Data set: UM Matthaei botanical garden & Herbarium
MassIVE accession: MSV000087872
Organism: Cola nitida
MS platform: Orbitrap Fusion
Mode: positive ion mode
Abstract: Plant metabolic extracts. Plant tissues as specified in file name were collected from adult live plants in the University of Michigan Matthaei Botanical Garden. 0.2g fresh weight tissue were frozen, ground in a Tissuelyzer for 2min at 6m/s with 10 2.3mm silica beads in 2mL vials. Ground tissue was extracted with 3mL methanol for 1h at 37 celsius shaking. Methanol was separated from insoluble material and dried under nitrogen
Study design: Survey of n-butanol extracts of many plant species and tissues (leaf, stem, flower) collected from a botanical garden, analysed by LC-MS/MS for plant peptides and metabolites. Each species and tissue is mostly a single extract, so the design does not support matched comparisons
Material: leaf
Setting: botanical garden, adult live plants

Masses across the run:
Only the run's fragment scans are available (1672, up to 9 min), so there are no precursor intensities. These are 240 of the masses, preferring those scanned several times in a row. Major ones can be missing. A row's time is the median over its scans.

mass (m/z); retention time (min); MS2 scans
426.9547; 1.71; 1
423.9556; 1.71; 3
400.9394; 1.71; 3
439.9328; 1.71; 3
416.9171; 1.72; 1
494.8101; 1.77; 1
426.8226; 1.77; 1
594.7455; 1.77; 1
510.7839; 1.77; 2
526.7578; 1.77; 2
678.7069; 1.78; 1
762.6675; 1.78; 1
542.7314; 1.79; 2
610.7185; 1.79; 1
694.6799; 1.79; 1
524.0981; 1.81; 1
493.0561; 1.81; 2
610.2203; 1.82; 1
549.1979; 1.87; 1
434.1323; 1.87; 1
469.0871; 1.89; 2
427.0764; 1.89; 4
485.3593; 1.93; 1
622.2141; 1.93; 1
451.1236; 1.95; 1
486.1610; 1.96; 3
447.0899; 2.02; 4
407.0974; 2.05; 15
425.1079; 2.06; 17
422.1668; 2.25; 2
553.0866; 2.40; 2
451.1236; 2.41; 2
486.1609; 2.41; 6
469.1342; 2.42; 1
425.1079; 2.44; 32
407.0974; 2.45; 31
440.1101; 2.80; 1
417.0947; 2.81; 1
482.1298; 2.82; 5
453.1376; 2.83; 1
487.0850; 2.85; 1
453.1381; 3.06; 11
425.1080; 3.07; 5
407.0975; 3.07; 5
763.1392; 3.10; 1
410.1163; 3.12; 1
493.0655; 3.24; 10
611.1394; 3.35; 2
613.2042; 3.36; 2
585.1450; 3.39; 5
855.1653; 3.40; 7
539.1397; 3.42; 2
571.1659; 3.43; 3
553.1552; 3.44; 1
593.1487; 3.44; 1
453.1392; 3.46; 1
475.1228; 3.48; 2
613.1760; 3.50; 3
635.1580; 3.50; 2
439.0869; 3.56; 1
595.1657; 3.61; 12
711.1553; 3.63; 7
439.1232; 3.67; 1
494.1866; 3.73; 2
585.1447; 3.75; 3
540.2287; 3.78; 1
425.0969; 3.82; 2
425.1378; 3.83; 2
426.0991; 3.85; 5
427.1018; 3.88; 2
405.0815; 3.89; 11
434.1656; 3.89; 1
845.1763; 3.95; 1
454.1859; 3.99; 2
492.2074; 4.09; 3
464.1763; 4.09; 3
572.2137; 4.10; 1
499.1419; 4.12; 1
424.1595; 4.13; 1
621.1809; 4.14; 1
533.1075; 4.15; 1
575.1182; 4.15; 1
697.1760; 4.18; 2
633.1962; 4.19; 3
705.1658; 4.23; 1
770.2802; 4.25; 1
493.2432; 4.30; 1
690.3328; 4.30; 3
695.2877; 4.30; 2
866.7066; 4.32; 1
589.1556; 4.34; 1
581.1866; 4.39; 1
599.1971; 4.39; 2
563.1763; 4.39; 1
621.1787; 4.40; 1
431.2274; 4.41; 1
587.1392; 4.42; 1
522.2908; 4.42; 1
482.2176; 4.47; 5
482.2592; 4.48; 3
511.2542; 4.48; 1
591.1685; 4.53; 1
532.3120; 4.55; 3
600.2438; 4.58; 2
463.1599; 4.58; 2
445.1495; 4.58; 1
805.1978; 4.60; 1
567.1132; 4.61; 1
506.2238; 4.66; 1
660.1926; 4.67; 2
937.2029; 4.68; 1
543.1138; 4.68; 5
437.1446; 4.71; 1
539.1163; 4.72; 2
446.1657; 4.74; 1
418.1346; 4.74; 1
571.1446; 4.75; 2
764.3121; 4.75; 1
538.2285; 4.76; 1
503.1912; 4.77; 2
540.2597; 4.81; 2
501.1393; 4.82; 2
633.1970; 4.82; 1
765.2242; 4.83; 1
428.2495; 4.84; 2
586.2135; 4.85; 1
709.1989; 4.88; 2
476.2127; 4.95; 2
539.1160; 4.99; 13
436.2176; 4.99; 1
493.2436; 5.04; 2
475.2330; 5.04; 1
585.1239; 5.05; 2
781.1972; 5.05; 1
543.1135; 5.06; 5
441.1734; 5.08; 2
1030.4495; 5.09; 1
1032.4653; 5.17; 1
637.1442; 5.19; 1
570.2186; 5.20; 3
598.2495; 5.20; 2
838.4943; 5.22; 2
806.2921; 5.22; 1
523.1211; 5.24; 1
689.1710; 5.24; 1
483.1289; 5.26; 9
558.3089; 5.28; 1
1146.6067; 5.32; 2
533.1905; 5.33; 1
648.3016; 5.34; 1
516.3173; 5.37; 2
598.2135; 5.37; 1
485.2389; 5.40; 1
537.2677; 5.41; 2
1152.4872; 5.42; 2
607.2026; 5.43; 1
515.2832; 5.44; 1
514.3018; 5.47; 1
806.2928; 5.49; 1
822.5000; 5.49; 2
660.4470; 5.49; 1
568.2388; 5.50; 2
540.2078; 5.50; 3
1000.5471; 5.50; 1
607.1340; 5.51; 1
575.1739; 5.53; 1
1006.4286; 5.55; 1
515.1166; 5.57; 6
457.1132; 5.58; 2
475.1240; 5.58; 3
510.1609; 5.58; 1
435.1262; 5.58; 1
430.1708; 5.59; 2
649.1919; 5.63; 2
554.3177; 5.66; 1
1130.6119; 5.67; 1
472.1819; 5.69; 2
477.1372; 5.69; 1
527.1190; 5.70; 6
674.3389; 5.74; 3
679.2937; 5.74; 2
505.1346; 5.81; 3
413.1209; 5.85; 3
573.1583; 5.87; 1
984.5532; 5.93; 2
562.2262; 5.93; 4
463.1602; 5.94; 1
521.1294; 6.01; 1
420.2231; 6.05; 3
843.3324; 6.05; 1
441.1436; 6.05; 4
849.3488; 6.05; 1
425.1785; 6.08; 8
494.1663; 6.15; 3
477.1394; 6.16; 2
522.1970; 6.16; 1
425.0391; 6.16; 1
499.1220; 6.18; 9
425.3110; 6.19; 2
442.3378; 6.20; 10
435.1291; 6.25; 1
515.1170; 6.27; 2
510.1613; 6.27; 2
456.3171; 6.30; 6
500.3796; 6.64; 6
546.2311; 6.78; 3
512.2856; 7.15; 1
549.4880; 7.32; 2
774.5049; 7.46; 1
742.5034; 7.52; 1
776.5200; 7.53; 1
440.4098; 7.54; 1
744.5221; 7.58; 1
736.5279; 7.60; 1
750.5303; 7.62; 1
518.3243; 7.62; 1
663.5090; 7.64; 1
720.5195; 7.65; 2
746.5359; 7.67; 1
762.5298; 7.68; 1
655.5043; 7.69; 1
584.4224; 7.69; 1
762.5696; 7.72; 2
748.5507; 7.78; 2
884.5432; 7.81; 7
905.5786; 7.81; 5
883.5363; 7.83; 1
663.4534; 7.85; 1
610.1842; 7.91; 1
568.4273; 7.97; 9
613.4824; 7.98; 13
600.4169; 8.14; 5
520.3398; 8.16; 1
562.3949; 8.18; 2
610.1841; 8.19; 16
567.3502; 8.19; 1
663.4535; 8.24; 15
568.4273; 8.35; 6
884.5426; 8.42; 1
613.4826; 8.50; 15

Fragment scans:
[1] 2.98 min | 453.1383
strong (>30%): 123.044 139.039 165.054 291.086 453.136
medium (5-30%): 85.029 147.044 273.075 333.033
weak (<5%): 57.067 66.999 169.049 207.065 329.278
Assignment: Tentative: Catechin 3-O-glucose (C21H24O11, [M+H]+), OCC1OC(OC2Cc3c(O)cc(O)cc3OC2c2ccc(O)c(O)c2)C(O)C(O)C1O, or a close isomer. Compound class: Phenylpropanoids and polyketides > Flavonoids.
Peak assignments: 85.029 = C4H5O2+; 123.044 = C7H7O2+; 139.039 = C7H7O3+; 147.044 = C9H7O2+; 165.054 = C9H9O3+; 207.065 = C11H11O4+; 273.075 = C15H13O5+; 291.086 = C15H15O6+; 453.136 = C21H25O11+ (precursor)

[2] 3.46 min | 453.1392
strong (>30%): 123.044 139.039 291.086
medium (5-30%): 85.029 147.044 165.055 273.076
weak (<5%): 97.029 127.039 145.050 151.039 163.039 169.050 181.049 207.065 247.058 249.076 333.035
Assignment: [M+H]+ of C21H24O11; a weak lead is Catechin 7-O-glucopyranoside, OCC1OC(Oc2cc(O)c3c(c2)OC(c2ccc(O)c(O)c2)C(O)C3)C(O)C(O)C1O or something close to it. (p = 0.50). Class: Flavonoids.
Peak assignments: 85.029 = C4H5O2+; 123.044 = C7H7O2+; 139.039 = C7H7O3+; 147.044 = C9H7O2+; 165.055 = C9H9O3+; 273.076 = C15H13O5+; 291.086 = C15H15O6+

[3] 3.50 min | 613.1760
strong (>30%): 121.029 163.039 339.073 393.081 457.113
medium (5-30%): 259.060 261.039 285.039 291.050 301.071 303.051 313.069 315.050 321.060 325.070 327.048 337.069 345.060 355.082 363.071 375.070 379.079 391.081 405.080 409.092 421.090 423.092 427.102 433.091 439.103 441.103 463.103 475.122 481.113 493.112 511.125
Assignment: [M+H]+ of C27H32O16; a weak lead is O=C(CC(=O)c1c(O)c(C2OC(CO)C(O)C(O)C2O)c(O)c(C2OC(CO)C(O)C(O)C2O)c1O)c1ccc(O)cc1 or something close to it. (p = 0.52).
Possible structures for C27H32O16 [M+H]+ (probability): O=C(CC(=O)c1c(O)c(C2OC(CO)C(O)C(O)C2O)c(O)c(C2OC(CO)C(O)C(O)C2O)c1O)c1ccc(O)cc1: 0.41; O=C1CC(O)(c2ccc(O)cc2)Oc2c1c(O)c(C1OC(CO)C(O)C(O)C1O)c(O)c2C1OC(CO)C(O)C(O)C1O: 0.14; other: 0.45
Peak assignments: 121.029 = C7H5O2+; 163.039 = C9H7O3+; 259.060 = C14H11O5+; 261.039 = C13H9O6+; 291.050 = C14H11O7+; 301.071 = C16H13O6+; 303.051 = C15H11O7+; 315.050 = C16H11O7+; 325.070 = C18H13O6+; 345.060 = C17H13O8+; 355.082 = C19H15O7+; 363.071 = C17H15O9+; 393.081 = C18H17O10+; 423.092 = C19H19O11+; 433.091 = C24H17O8+; 441.103 = C19H21O12+; 463.103 = C25H19O9+; 481.113 = C25H21O10+; 493.112 = C26H21O10+; 511.125 = C26H23O11+

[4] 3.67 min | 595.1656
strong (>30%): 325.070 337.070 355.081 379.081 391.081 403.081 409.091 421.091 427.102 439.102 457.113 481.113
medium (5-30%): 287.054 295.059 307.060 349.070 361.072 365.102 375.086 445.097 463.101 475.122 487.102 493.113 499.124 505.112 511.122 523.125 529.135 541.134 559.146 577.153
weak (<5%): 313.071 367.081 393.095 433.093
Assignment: Level 2: Vicenin 2 | C27H30O15 | [M+H]+ | O=c1cc(-c2ccc(O)cc2)oc2c(C3OC(CO)C(O)C(O)C3O)c(O)c(C3OC(CO)C(O)C(O)C3O)c(O)c12. Class: Flavonoids.
Peak assignments: 307.060 = C18H11O5+; 313.071 = C17H13O6+; 325.070 = C18H13O6+; 337.070 = C19H13O6+; 355.081 = C19H15O7+; 365.102 = C21H17O6+; 367.081 = C20H15O7+; 427.102 = C22H19O9+; 433.093 = C24H17O8+; 457.113 = C23H21O10+; 481.113 = C25H21O10+; 493.113 = C26H21O10+; 499.124 = C25H23O11+; 523.125 = C27H23O11+; 541.134 = C27H25O12+ (loss of 3 H2O); 559.146 = C27H27O13+ (loss of 2 H2O)

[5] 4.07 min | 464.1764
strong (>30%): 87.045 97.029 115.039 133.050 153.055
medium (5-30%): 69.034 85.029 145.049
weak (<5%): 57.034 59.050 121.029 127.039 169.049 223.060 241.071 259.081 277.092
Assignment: Formula C19H26O12, ion [M+NH4]+. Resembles Gaultherin (COC(=O)c1ccccc1OC1OC(COC2OCC(O)C(O)C2O)C(O)C(O)C1O) but not peak for peak; possibly an isomer. Compound class: Organic oxygen compounds > Organooxygen compounds.
Peak assignments: 57.034 = C3H5O+; 69.034 = C4H5O+; 85.029 = C4H5O2+; 87.045 = C4H7O2+; 97.029 = C5H5O2+; 115.039 = C5H7O3+; 121.029 = C7H5O2+; 127.039 = C6H7O3+; 133.050 = C5H9O4+; 145.049 = C6H9O4+; 153.055 = C8H9O3+; 223.060 = C11H11O5+; 241.071 = C11H13O6+; 259.081 = C11H15O7+

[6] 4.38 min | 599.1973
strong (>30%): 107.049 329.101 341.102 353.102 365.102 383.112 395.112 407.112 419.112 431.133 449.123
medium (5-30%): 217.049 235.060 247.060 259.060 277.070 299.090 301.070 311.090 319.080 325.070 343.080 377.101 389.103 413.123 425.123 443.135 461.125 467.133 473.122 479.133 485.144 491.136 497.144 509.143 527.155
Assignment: [M+H]+ of C27H34O15, probably Phloretin + C-Hex, C-Hex, O=C(CCc1ccc(O)cc1)c1c(O)c(C2OC(CO)C(O)C(O)C2O)c(O)c(C2OC(CO)C(O)C(O)C2O)c1O.

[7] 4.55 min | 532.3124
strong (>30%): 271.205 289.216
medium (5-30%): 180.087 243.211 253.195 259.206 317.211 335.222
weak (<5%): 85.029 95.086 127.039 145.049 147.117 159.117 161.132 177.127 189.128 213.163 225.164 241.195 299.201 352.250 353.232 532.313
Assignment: [M+NH4]+ of C26H42O10; a weak lead is CC1(CCOC2OC(CO)C(O)C(O)C2O)CCC23OC2(C1)C(O)CC1C(C)(C(=O)O)CCCC13C or something close to it. (p = 0.60). Class: Prenol lipids.
Possible structures for C26H42O10 [M+NH4]+ (probability): CC1(CCOC2OC(CO)C(O)C(O)C2O)CCC23OC2(C1)C(O)CC1C(C)(C(=O)O)CCCC13C: 0.20; CC1(CCOC2OC(CO)C(O)C(O)C2O)CCC2(O)C(CC(=O)C3C(C)(C(=O)O)CCCC32C)C1: 0.07; CC12CCC3C(CC(O)C4C(C)(C(=O)O)CCCC34C)(C1)OC2COC1OC(CO)C(O)C(O)C1O: 0.06; other: 0.67
Peak assignments: 180.087 = C6H14NO5+; 243.211 = C18H27+; 253.195 = C19H25+; 259.206 = C18H27O+; 271.205 = C19H27O+; 289.216 = C19H29O2+; 335.222 = C20H31O4+; 532.313 = C26H46NO10+ (precursor)

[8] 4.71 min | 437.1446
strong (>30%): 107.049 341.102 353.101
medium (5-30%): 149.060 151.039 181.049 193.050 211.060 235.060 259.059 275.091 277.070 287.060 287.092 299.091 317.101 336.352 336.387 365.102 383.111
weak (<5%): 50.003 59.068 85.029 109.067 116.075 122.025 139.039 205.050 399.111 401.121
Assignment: [M+H]+ of C21H24O10; probably Nothofagin, O=C(CCc1ccc(O)cc1)c1c(O)cc(O)c(C2OC(CO)C(O)C(O)C2O)c1O or a near isomer. (p = 0.74). Class: Linear 1,3-diarylpropanoids.
Possible structures for C21H24O10 [M+H]+ (probability): Nothofagin, O=C(CCc1ccc(O)cc1)c1c(O)cc(O)c(C2OC(CO)C(O)C(O)C2O)c1O: 0.47; Phloridzin, O=C(CCc1ccc(O)cc1)c1c(O)cc(O)cc1OC1OC(CO)C(O)C(O)C1O: 0.03; other: 0.50
Peak assignments: 85.029 = C4H5O2+; 107.049 = C7H7O+; 139.039 = C7H7O3+; 149.060 = C9H9O2+; 151.039 = C8H7O3+; 181.049 = C9H9O4+; 193.050 = C10H9O4+; 205.050 = C11H9O4+; 211.060 = C10H11O5+; 235.060 = C12H11O5+; 275.091 = C15H15O5+; 287.092 = C16H15O5+; 341.102 = C19H17O6+; 365.102 = C21H17O6+

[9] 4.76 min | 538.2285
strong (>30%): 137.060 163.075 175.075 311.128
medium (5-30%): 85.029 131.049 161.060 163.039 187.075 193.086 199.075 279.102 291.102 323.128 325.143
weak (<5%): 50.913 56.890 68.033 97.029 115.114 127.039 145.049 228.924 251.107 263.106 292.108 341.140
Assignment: [M+NH4]+ of C26H32O11; a weak lead is COc1cc(C2Oc3c(OC)cc(C=CCO)cc3C2COC2OC(CO)C(O)C(O)C2O)ccc1O or something close to it. (p = 0.52). Class: 2-arylbenzofuran flavonoids.
Peak assignments: 85.029 = C4H5O2+; 131.049 = C9H7O+; 137.060 = C8H9O2+; 161.060 = C10H9O2+; 163.039 = C9H7O3+; 163.075 = C10H11O2+; 175.075 = C11H11O2+; 187.075 = C12H11O2+; 193.086 = C11H13O3+; 199.075 = C13H11O2+; 251.107 = C17H15O2+; 279.102 = C18H15O3+; 291.102 = C19H15O3+; 311.128 = C19H19O4+; 325.143 = C20H21O4+

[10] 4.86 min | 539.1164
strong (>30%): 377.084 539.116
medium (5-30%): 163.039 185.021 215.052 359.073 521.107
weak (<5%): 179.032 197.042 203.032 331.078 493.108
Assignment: [M+Na]+ of Isochlorogenic acid A (C25H24O12); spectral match. O=C(C=Cc1ccc(O)c(O)c1)OC1CC(O)(C(=O)O)CC(OC(=O)C=Cc2ccc(O)c(O)c2)C1O. Class: Organic oxygen compounds > Organooxygen compounds.
Peak assignments: 163.039 = C9H7O3+ caffeoyl acylium; 179.032 = C7H8NaO4+; 185.021 = C9H6NaO3+; 197.042 = C7H10NaO5+; 203.032 = C9H8NaO4+; 215.052 = C7H12NaO6+; 331.078 = C15H16NaO7+; 359.073 = C16H16NaO8+; 377.084 = C16H18NaO9+; 521.107 = C25H22NaO11+ (loss of H2O); 539.116 = C25H24NaO12+ (precursor)

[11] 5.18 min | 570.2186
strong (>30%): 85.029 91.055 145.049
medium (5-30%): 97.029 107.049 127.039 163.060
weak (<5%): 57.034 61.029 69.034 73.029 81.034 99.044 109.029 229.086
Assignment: [M+NH4]+ of C26H32O13; a weak lead is O=C(OCc1ccccc1)c1ccccc1OC1OC(COC2OC(CO)C(O)C(O)C2O)C(O)C(O)C1O or something close to it. (p = 0.52).
Possible structures for C26H32O13 [M+NH4]+ (probability): O=C(OCc1ccccc1)c1ccccc1OC1OC(COC2OC(CO)C(O)C(O)C2O)C(O)C(O)C1O: 0.18; other: 0.82
Peak assignments: 69.034 = C4H5O+; 85.029 = C4H5O2+; 91.055 = C7H7+; 97.029 = C5H5O2+; 107.049 = C7H7O+; 109.029 = C6H5O2+; 127.039 = C6H7O3+; 145.049 = C6H9O4+; 163.060 = C6H11O5+

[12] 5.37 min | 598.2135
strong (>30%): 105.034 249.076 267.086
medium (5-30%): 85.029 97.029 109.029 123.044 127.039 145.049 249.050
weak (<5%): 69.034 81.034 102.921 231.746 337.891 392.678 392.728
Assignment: [M+NH4]+ of C27H32O14; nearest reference C1(O)C(Oc2ccc(O)cc2COC(=O)C2(O)C(O)CCC(O)C2O)OC(COC(=O)c2ccccc2)C(O)C1O, or a close isomer. (Organooxygen compounds).
Peak assignments: 81.034 = C5H5O+; 85.029 = C4H5O2+; 97.029 = C5H5O2+; 105.034 = C7H5O+; 109.029 = C6H5O2+; 123.044 = C7H7O2+; 127.039 = C6H7O3+; 145.049 = C6H9O4+; 249.076 = C13H13O5+; 267.086 = C13H15O6+

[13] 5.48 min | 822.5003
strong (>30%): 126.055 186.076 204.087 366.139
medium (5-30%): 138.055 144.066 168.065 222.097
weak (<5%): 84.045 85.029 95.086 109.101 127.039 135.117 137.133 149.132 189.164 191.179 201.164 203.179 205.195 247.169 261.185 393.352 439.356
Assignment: [M+H]+ of C44H71NO13; a weak lead is CC(=O)NC1C(OC2CCC3(C)C(CCC4(C)C3CC=C3C5CC(C)(C)CCC5(C(=O)O)CCC34C)C2(C)C)OC(COC2OC(CO)C(O)C(O)C2O)C(O)C1O or something close to it. (p = 0.52).
Possible structures for C44H71NO13 [M+H]+ (probability): CC(=O)NC1C(OC2CCC3(C)C(CCC4(C)C3CC=C3C5CC(C)(C)CCC5(C(=O)O)CCC34C)C2(C)C)OC(COC2OC(CO)C(O)C(O)C2O)C(O)C1O: 0.18; CC(=O)NC1C(OC2C(O)C(CO)OC(OC3CCC4(C)C(CCC5(C)C4CC=C4C6CC(C)(C)CCC6(C(=O)O)CCC45C)C3(C)C)C2O)OC(CO)C(O)C1O (in silico): 0.05; lotoidoside E, CC(=O)NC1C(OC2CCC3(C)C(CCC4(C)C3CC=C3C5CC(C)(C)CCC5(C(=O)O)CCC34C)C2(C)C)OC(CO)C(O)C1OC1OC(CO)C(O)C(O)C1O: 0.04; other: 0.73
Peak assignments: 126.055 = C6H8NO2+; 138.055 = C7H8NO2+; 144.066 = C6H10NO3+; 168.065 = C8H10NO3+; 186.076 = C8H12NO4+; 204.087 = C8H14NO5+; 205.195 = C15H25+; 222.097 = C8H16NO6+; 366.139 = C14H24NO10+

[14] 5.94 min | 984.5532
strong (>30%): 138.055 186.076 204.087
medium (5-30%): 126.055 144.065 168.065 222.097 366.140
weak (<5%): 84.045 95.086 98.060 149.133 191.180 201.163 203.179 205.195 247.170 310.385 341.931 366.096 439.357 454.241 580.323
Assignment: [M+H]+ of C50H81NO18; a weak lead is CC(=O)NC1C(OC2CCC3(C)C(CCC4(C)C3CC=C3C5CC(C)(C)CCC5(C(=O)O)CCC34C)C2(C)C)OC(CO)C(OC2OC(CO)C(O)C(O)C2O)C1OC1OC(CO)C(O)C(O)C1O or something close to it. (p = 0.51). Class: Prenol lipids.
Peak assignments: 126.055 = C6H8NO2+; 138.055 = C7H8NO2+; 144.065 = C6H10NO3+; 168.065 = C8H10NO3+; 186.076 = C8H12NO4+; 204.087 = C8H14NO5+; 222.097 = C8H16NO6+; 366.140 = C14H24NO10+

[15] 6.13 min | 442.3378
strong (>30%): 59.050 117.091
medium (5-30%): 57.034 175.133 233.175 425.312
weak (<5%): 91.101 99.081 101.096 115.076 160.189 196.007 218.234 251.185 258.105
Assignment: [M+NH4]+ of C21H44O8, probably PPG (7), CC(O)COC(C)COC(C)COC(C)COC(C)COC(C)COC(C)CO. (p = 0.86). Class: Organooxygen compounds.
Possible structures for C21H44O8 [M+NH4]+ (probability): PPG (7), CC(O)COC(C)COC(C)COC(C)COC(C)COC(C)COC(C)CO: 0.86; CC(O)COCC(C)OCC(C)OCC(C)OCC(C)OCC(C)OCC(C)O: 0.03; other: 0.11
Peak assignments: 57.034 = C3H5O+; 59.050 = C3H7O+; 117.091 = C6H13O2+; 175.133 = C9H19O3+; 233.175 = C12H25O4+; 425.312 = C21H45O8+ (loss of NH3)

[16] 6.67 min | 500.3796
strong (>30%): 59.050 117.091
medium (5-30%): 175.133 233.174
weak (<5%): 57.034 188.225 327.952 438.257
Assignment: [M+NH4]+ of C24H50O9, probably PPG (8), CC(O)COC(C)COC(C)COC(C)COC(C)COC(C)COC(C)COC(C)CO. (p = 0.72). Class: Organooxygen compounds.
Possible structures for C24H50O9 [M+NH4]+ (probability): PPG (8), CC(O)COC(C)COC(C)COC(C)COC(C)COC(C)COC(C)COC(C)CO: 0.72; CC(O)COC(C)COC(C)COC(C)COCC(C)OCC(C)OCC(C)OCC(C)O: 0.06; other: 0.22
Peak assignments: 57.034 = C3H5O+; 59.050 = C3H7O+; 117.091 = C6H13O2+; 175.133 = C9H19O3+; 233.174 = C12H25O4+

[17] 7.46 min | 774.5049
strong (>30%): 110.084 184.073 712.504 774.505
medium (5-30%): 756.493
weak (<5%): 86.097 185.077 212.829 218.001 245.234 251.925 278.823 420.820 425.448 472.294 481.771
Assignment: Level 3: PC 36:8 | C44H72NO8P | [M+H]+.
Peak assignments: 184.073 = C5H15NO4P+; 774.505 = C44H73NO8P+ (precursor)

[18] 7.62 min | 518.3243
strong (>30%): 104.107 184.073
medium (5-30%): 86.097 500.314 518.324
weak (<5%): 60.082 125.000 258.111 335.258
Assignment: Level 3: LPC 18:3 | C26H48NO7P | [M+H]+.
Peak assignments: 86.097 = C5H12N+; 104.107 = C5H14NO+; 184.073 = C5H15NO4P+; 500.314 = C26H47NO6P+ (loss of H2O); 518.324 = C26H49NO7P+ (precursor)

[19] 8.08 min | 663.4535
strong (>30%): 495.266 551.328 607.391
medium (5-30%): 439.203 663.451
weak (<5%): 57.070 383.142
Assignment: C42H63O4P, seen as [M+H]+. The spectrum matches Tris(2,4-di-tert-butylphenyl)phosphate, CC(C)(C)c1ccc(OP(=O)(Oc2ccc(C(C)(C)C)cc2C(C)(C)C)Oc2ccc(C(C)(C)C)cc2C(C)(C)C)c(C(C)(C)C)c1 (MSI level 2). Compound class: Organic acids and derivatives / Organic phosphoric acids and derivatives.
Peak assignments: 383.142 = C22H24O4P+; 439.203 = C26H32O4P+; 495.266 = C30H40O4P+; 551.328 = C34H48O4P+; 607.391 = C38H56O4P+ (loss of C4H8); 663.451 = C42H64O4P+ (precursor)

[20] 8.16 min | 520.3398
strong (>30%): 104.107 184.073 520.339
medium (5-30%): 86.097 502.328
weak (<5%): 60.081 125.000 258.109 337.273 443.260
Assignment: [M+H]+ of LPC 18:2, C26H50NO7P (rule-based lipid annotation). The chain is known only by its carbons and double bonds.
Peak assignments: 86.097 = C5H12N+; 104.107 = C5H14NO+; 184.073 = C5H15NO4P+; 520.339 = C26H51NO7P+ (precursor)

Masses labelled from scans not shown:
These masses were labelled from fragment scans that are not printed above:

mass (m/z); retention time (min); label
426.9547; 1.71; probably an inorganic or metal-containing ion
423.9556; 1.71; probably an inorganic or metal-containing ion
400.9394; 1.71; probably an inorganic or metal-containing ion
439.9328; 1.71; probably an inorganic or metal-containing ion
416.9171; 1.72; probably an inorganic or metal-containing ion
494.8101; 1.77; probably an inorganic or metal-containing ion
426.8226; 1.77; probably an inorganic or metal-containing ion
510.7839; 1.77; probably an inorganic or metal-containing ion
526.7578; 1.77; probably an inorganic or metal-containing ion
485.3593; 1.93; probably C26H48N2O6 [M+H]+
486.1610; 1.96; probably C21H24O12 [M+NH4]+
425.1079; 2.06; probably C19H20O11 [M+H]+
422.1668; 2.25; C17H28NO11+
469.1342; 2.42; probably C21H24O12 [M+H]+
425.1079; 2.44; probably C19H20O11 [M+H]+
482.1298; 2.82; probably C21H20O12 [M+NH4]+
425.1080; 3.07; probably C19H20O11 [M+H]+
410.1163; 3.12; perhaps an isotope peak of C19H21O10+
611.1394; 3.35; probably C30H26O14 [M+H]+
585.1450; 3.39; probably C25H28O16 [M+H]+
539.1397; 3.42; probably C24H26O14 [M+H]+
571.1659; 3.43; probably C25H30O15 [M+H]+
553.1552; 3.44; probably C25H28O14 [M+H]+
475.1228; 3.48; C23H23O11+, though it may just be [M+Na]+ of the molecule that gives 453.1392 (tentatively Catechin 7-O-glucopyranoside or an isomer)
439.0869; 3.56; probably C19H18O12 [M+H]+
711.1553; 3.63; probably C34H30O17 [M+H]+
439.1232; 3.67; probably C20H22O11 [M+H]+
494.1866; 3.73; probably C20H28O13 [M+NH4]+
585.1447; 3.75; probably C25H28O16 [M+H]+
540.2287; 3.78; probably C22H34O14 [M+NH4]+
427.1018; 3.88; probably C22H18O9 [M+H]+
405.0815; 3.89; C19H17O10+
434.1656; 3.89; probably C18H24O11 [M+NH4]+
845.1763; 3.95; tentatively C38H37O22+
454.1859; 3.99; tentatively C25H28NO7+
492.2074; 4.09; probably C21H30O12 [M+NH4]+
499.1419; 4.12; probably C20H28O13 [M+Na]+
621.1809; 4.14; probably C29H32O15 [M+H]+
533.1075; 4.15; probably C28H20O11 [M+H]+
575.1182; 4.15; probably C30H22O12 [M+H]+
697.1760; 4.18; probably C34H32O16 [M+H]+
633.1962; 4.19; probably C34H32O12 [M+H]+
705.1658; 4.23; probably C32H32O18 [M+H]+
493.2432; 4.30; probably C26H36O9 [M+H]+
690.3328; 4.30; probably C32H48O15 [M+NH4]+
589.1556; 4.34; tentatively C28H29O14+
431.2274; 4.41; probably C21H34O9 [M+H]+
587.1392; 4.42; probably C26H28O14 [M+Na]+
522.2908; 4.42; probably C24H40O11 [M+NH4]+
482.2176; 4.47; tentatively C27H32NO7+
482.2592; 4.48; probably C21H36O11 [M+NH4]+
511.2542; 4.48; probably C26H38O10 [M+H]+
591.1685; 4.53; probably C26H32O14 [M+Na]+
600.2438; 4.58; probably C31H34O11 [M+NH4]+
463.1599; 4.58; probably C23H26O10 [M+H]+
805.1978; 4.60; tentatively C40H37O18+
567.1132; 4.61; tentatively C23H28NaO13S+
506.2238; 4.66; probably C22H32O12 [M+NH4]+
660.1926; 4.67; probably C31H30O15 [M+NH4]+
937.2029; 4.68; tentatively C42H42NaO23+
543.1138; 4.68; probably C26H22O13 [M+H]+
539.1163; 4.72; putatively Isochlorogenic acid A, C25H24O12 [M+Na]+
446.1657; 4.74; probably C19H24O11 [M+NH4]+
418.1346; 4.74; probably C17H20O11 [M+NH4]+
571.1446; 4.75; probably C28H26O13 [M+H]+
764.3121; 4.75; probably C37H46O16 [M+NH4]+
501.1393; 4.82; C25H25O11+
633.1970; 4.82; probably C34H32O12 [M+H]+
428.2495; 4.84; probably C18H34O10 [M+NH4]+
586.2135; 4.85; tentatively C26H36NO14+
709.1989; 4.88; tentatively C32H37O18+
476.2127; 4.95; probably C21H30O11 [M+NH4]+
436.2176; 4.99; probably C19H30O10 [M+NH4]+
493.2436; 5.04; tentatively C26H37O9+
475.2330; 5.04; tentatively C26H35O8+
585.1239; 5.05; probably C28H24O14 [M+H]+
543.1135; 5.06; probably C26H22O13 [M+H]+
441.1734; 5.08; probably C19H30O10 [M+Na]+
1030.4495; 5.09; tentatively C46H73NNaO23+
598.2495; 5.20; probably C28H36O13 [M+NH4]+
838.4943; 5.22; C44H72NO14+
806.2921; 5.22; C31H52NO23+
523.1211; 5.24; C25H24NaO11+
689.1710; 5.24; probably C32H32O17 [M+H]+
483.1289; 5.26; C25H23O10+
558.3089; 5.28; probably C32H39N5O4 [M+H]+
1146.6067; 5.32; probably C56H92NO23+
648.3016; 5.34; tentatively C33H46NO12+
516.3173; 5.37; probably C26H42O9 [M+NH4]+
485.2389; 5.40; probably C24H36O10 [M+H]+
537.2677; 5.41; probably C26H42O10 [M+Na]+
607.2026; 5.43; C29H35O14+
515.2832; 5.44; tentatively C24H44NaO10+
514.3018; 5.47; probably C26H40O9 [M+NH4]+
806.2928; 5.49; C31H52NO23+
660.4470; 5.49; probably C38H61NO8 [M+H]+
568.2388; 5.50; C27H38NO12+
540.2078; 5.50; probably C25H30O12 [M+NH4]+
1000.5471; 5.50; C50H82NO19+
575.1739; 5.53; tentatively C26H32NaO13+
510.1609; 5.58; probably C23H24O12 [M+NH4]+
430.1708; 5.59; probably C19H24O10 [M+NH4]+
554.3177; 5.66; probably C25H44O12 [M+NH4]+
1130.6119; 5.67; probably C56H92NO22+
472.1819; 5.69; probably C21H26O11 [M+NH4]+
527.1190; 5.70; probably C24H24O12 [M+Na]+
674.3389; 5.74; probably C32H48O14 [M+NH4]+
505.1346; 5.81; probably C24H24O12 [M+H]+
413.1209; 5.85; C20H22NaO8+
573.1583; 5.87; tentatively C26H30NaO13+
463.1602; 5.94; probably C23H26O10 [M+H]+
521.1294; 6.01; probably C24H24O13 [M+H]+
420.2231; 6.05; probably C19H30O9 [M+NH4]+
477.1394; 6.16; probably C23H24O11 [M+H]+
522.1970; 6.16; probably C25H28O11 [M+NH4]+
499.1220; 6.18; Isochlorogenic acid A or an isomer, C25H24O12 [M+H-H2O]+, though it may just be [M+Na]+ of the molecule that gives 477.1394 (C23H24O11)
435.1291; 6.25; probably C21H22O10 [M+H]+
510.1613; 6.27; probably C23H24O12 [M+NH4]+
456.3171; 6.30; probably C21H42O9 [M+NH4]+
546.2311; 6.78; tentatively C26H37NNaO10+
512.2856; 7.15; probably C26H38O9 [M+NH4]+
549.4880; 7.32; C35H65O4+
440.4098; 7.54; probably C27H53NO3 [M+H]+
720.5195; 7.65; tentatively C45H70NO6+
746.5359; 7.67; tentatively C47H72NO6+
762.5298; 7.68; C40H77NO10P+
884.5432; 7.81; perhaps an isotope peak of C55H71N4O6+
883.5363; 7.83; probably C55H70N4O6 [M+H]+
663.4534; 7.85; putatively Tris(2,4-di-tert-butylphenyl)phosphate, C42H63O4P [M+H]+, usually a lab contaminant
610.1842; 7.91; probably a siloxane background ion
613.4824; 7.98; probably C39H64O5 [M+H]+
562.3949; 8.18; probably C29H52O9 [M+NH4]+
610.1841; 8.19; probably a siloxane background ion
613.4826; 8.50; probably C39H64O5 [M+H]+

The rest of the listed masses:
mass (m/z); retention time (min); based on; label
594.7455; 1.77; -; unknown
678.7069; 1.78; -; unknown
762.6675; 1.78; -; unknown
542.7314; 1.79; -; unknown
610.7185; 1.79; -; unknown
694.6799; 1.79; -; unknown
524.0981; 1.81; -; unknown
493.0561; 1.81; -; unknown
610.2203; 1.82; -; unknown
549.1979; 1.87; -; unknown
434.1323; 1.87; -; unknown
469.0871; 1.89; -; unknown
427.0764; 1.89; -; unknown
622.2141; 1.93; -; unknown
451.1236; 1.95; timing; probably [M+H-H2O]+ of the molecule that gives 486.1610 (C21H24O12)
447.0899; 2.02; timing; probably [M+Na]+ of the molecule that gives 425.1079 (C19H20O11)
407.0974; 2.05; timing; probably [M+H-H2O]+ of the molecule that gives 425.1079 (C19H20O11)
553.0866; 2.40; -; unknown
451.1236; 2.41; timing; probably [M+H-H2O]+ of the molecule that gives 469.1342 (C21H24O12)
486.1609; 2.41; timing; probably [M+NH4]+ of the molecule that gives 469.1342 (C21H24O12)
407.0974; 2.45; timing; probably [M+H-H2O]+ of the molecule that gives 425.1079 (C19H20O11)
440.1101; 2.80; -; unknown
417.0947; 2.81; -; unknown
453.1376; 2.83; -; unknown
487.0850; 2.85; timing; probably [M+Na]+ of the molecule that gives 482.1298 (C21H20O12)
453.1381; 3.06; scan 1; tentatively Catechin 3-O-glucose or an isomer, C21H24O11 [M+H]+
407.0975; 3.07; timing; probably [M+H-H2O]+ of the molecule that gives 425.1080 (C19H20O11)
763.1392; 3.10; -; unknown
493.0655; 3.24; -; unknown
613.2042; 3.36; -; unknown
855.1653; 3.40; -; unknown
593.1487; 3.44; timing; probably [M+Na]+ of the molecule that gives 571.1659 (C25H30O15)
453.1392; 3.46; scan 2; tentatively Catechin 7-O-glucopyranoside or an isomer, C21H24O11 [M+H]+
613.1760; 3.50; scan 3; tentatively O=C(CC(=O)c1c(O)c(C2OC(CO)C(O)C(O)C2O)c(O)c(C2OC(CO)C(O)C(O)C2O)c1O)c1ccc(O)cc1 or an isomer, C27H32O16 [M+H]+
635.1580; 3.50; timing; probably [M+Na]+ of the molecule that gives 613.1760 (C27H32O16)
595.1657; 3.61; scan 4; putatively Vicenin 2, C27H30O15 [M+H]+
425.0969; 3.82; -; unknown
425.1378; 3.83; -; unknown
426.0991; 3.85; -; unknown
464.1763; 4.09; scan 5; tentatively Gaultherin or an isomer, C19H26O12 [M+NH4]+
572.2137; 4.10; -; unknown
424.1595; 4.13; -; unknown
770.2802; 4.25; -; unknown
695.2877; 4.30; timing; probably [M+Na]+ of the molecule that gives 690.3328 (C32H48O15)
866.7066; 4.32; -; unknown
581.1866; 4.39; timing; probably [M+H-H2O]+ of the molecule that gives 599.1971 (likely Phloretin + C-Hex, C-Hex)
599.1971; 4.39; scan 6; likely Phloretin + C-Hex, C-Hex, C27H34O15 [M+H]+
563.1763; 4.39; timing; probably [M+H-2H2O]+ of the molecule that gives 599.1971 (likely Phloretin + C-Hex, C-Hex)
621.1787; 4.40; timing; probably [M+Na]+ of the molecule that gives 599.1971 (likely Phloretin + C-Hex, C-Hex)
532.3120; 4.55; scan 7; tentatively CC1(CCOC2OC(CO)C(O)C(O)C2O)CCC23OC2(C1)C(O)CC1C(C)(C(=O)O)CCCC13C or an isomer, C26H42O10 [M+NH4]+
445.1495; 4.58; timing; probably [M+H-H2O]+ of the molecule that gives 463.1599 (C23H26O10)
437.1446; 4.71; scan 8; likely Nothofagin or an isomer, C21H24O10 [M+H]+
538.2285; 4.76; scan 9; tentatively COc1cc(C2Oc3c(OC)cc(C=CCO)cc3C2COC2OC(CO)C(O)C(O)C2O)ccc1O or an isomer, C26H32O11 [M+NH4]+
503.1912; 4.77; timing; probably [M+H-H2O]+ of the molecule that gives 538.2285 (C26H32O11)
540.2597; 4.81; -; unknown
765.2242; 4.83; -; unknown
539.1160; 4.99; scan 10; putatively Isochlorogenic acid A, C25H24O12 [M+Na]+
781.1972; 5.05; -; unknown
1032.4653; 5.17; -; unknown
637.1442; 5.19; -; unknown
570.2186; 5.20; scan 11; tentatively O=C(OCc1ccccc1)c1ccccc1OC1OC(COC2OC(CO)C(O)C(O)C2O)C(O)C(O)C1O or an isomer, C26H32O13 [M+NH4]+
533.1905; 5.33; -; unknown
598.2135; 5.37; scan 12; tentatively O=C(OCC1OC(Oc2ccc(O)cc2COC(=O)C2(O)C(O)CCC(O)C2O)C(O)C(O)C1O)c1ccccc1 or an isomer, C27H32O14 [M+NH4]+
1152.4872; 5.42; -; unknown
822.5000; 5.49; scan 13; tentatively CC(=O)NC1C(OC2CCC3(C)C(CCC4(C)C3CC=C3C5CC(C)(C)CCC5(C(=O)O)CCC34C)C2(C)C)OC(COC2OC(CO)C(O)C(O)C2O)C(O)C1O or an isomer, C44H71NO13 [M+H]+
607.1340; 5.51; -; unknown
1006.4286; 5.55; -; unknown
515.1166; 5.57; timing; probably [M+Na]+ of the molecule that gives 510.1609 (C23H24O12)
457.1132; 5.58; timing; probably [M+H-2H2O]+ of the molecule that gives 510.1609 (C23H24O12)
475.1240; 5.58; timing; probably [M+H-H2O]+ of the molecule that gives 510.1609 (C23H24O12)
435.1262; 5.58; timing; probably [M+Na]+ of the molecule that gives 430.1708 (C19H24O10)
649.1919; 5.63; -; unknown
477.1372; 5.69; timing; probably [M+Na]+ of the molecule that gives 472.1819 (C21H26O11)
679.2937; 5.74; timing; probably [M+Na]+ of the molecule that gives 674.3389 (C32H48O14)
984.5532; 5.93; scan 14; tentatively CC(=O)NC1C(OC2CCC3(C)C(CCC4(C)C3CC=C3C5CC(C)(C)CCC5(C(=O)O)CCC34C)C2(C)C)OC(CO)C(OC2OC(CO)C(O)C(O)C2O)C1OC1OC(CO)C(O)C(O)C1O or an isomer, C50H81NO18 [M+H]+
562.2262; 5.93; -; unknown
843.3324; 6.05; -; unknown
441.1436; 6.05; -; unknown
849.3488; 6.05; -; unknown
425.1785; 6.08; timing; probably [M+Na]+ of the molecule that gives 420.2231 (C19H30O9)
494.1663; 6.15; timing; probably [M+NH4]+ of the molecule that gives 477.1394 (C23H24O11)
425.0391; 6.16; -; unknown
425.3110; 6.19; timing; probably [M+H]+ of the molecule that gives 442.3378 (likely PPG (7)), usually a lab contaminant
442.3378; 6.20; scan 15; likely PPG (7), C21H44O8 [M+NH4]+, usually a lab contaminant
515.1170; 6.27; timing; probably [M+Na]+ of the molecule that gives 510.1613 (C23H24O12)
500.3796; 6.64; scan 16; likely PPG (8), C24H50O9 [M+NH4]+, usually a lab contaminant
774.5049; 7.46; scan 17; PC 36:8, C44H72NO8P [M+H]+
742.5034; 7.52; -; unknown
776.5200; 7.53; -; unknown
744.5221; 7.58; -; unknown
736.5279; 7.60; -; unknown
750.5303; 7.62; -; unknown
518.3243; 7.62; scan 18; LPC 18:3, C26H48NO7P [M+H]+
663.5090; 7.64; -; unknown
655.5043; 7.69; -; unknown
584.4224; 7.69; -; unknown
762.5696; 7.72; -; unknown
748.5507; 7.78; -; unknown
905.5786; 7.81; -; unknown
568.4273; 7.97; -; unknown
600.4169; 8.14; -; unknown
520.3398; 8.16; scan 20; LPC 18:2, C26H50NO7P [M+H]+
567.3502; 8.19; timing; probably [M+Na]+ of the molecule that gives 562.3949 (C29H52O9)
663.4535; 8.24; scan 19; putatively Tris(2,4-di-tert-butylphenyl)phosphate, C42H63O4P [M+H]+, usually a lab contaminant
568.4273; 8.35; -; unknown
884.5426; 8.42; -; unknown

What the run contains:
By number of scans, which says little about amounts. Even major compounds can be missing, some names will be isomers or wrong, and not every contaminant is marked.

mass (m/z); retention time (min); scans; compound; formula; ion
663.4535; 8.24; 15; putatively Tris(2,4-di-tert-butylphenyl)phosphate, usually a lab contaminant; C42H63O4P; [M+H]+
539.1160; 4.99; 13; putatively Isochlorogenic acid A; C25H24O12; [M+Na]+
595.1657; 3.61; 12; putatively Vicenin 2; C27H30O15; [M+H]+
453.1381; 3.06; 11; tentatively Catechin 3-O-glucose or an isomer; C21H24O11; [M+H]+
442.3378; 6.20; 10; likely PPG (7), usually a lab contaminant; C21H44O8; [M+NH4]+
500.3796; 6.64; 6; likely PPG (8), usually a lab contaminant; C24H50O9; [M+NH4]+
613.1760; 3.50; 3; tentatively O=C(CC(=O)c1c(O)c(C2OC(CO)C(O)C(O)C2O)c(O)c(C2OC(CO)C(O)C(O)C2O)c1O)c1ccc(O)cc1 or an isomer; C27H32O16; [M+H]+
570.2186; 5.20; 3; tentatively O=C(OCc1ccccc1)c1ccccc1OC1OC(COC2OC(CO)C(O)C(O)C2O)C(O)C(O)C1O or an isomer; C26H32O13; [M+NH4]+
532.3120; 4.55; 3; tentatively CC1(CCOC2OC(CO)C(O)C(O)C2O)CCC23OC2(C1)C(O)CC1C(C)(C(=O)O)CCCC13C or an isomer; C26H42O10; [M+NH4]+
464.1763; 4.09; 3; tentatively Gaultherin or an isomer; C19H26O12; [M+NH4]+
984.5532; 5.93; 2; tentatively CC(=O)NC1C(OC2CCC3(C)C(CCC4(C)C3CC=C3C5CC(C)(C)CCC5(C(=O)O)CCC34C)C2(C)C)OC(CO)C(OC2OC(CO)C(O)C(O)C2O)C1OC1OC(CO)C(O)C(O)C1O or an isomer; C50H81NO18; [M+H]+
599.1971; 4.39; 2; likely Phloretin + C-Hex, C-Hex; C27H34O15; [M+H]+
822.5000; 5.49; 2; tentatively CC(=O)NC1C(OC2CCC3(C)C(CCC4(C)C3CC=C3C5CC(C)(C)CCC5(C(=O)O)CCC34C)C2(C)C)OC(COC2OC(CO)C(O)C(O)C2O)C(O)C1O or an isomer; C44H71NO13; [M+H]+
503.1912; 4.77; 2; tentatively COc1cc(C2Oc3c(OC)cc(C=CCO)cc3C2COC2OC(CO)C(O)C(O)C2O)ccc1O or an isomer; C26H32O11; probably [M+H-H2O]+
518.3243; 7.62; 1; LPC 18:3; C26H48NO7P; [M+H]+
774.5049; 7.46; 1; PC 36:8; C44H72NO8P; [M+H]+
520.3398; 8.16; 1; LPC 18:2; C26H50NO7P; [M+H]+
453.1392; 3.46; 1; tentatively Catechin 7-O-glucopyranoside or an isomer; C21H24O11; [M+H]+
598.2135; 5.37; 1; tentatively O=C(OCC1OC(Oc2ccc(O)cc2COC(=O)C2(O)C(O)CCC(O)C2O)C(O)C(O)C1O)c1ccccc1 or an isomer; C27H32O14; [M+NH4]+
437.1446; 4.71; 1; likely Nothofagin or an isomer; C21H24O10; [M+H]+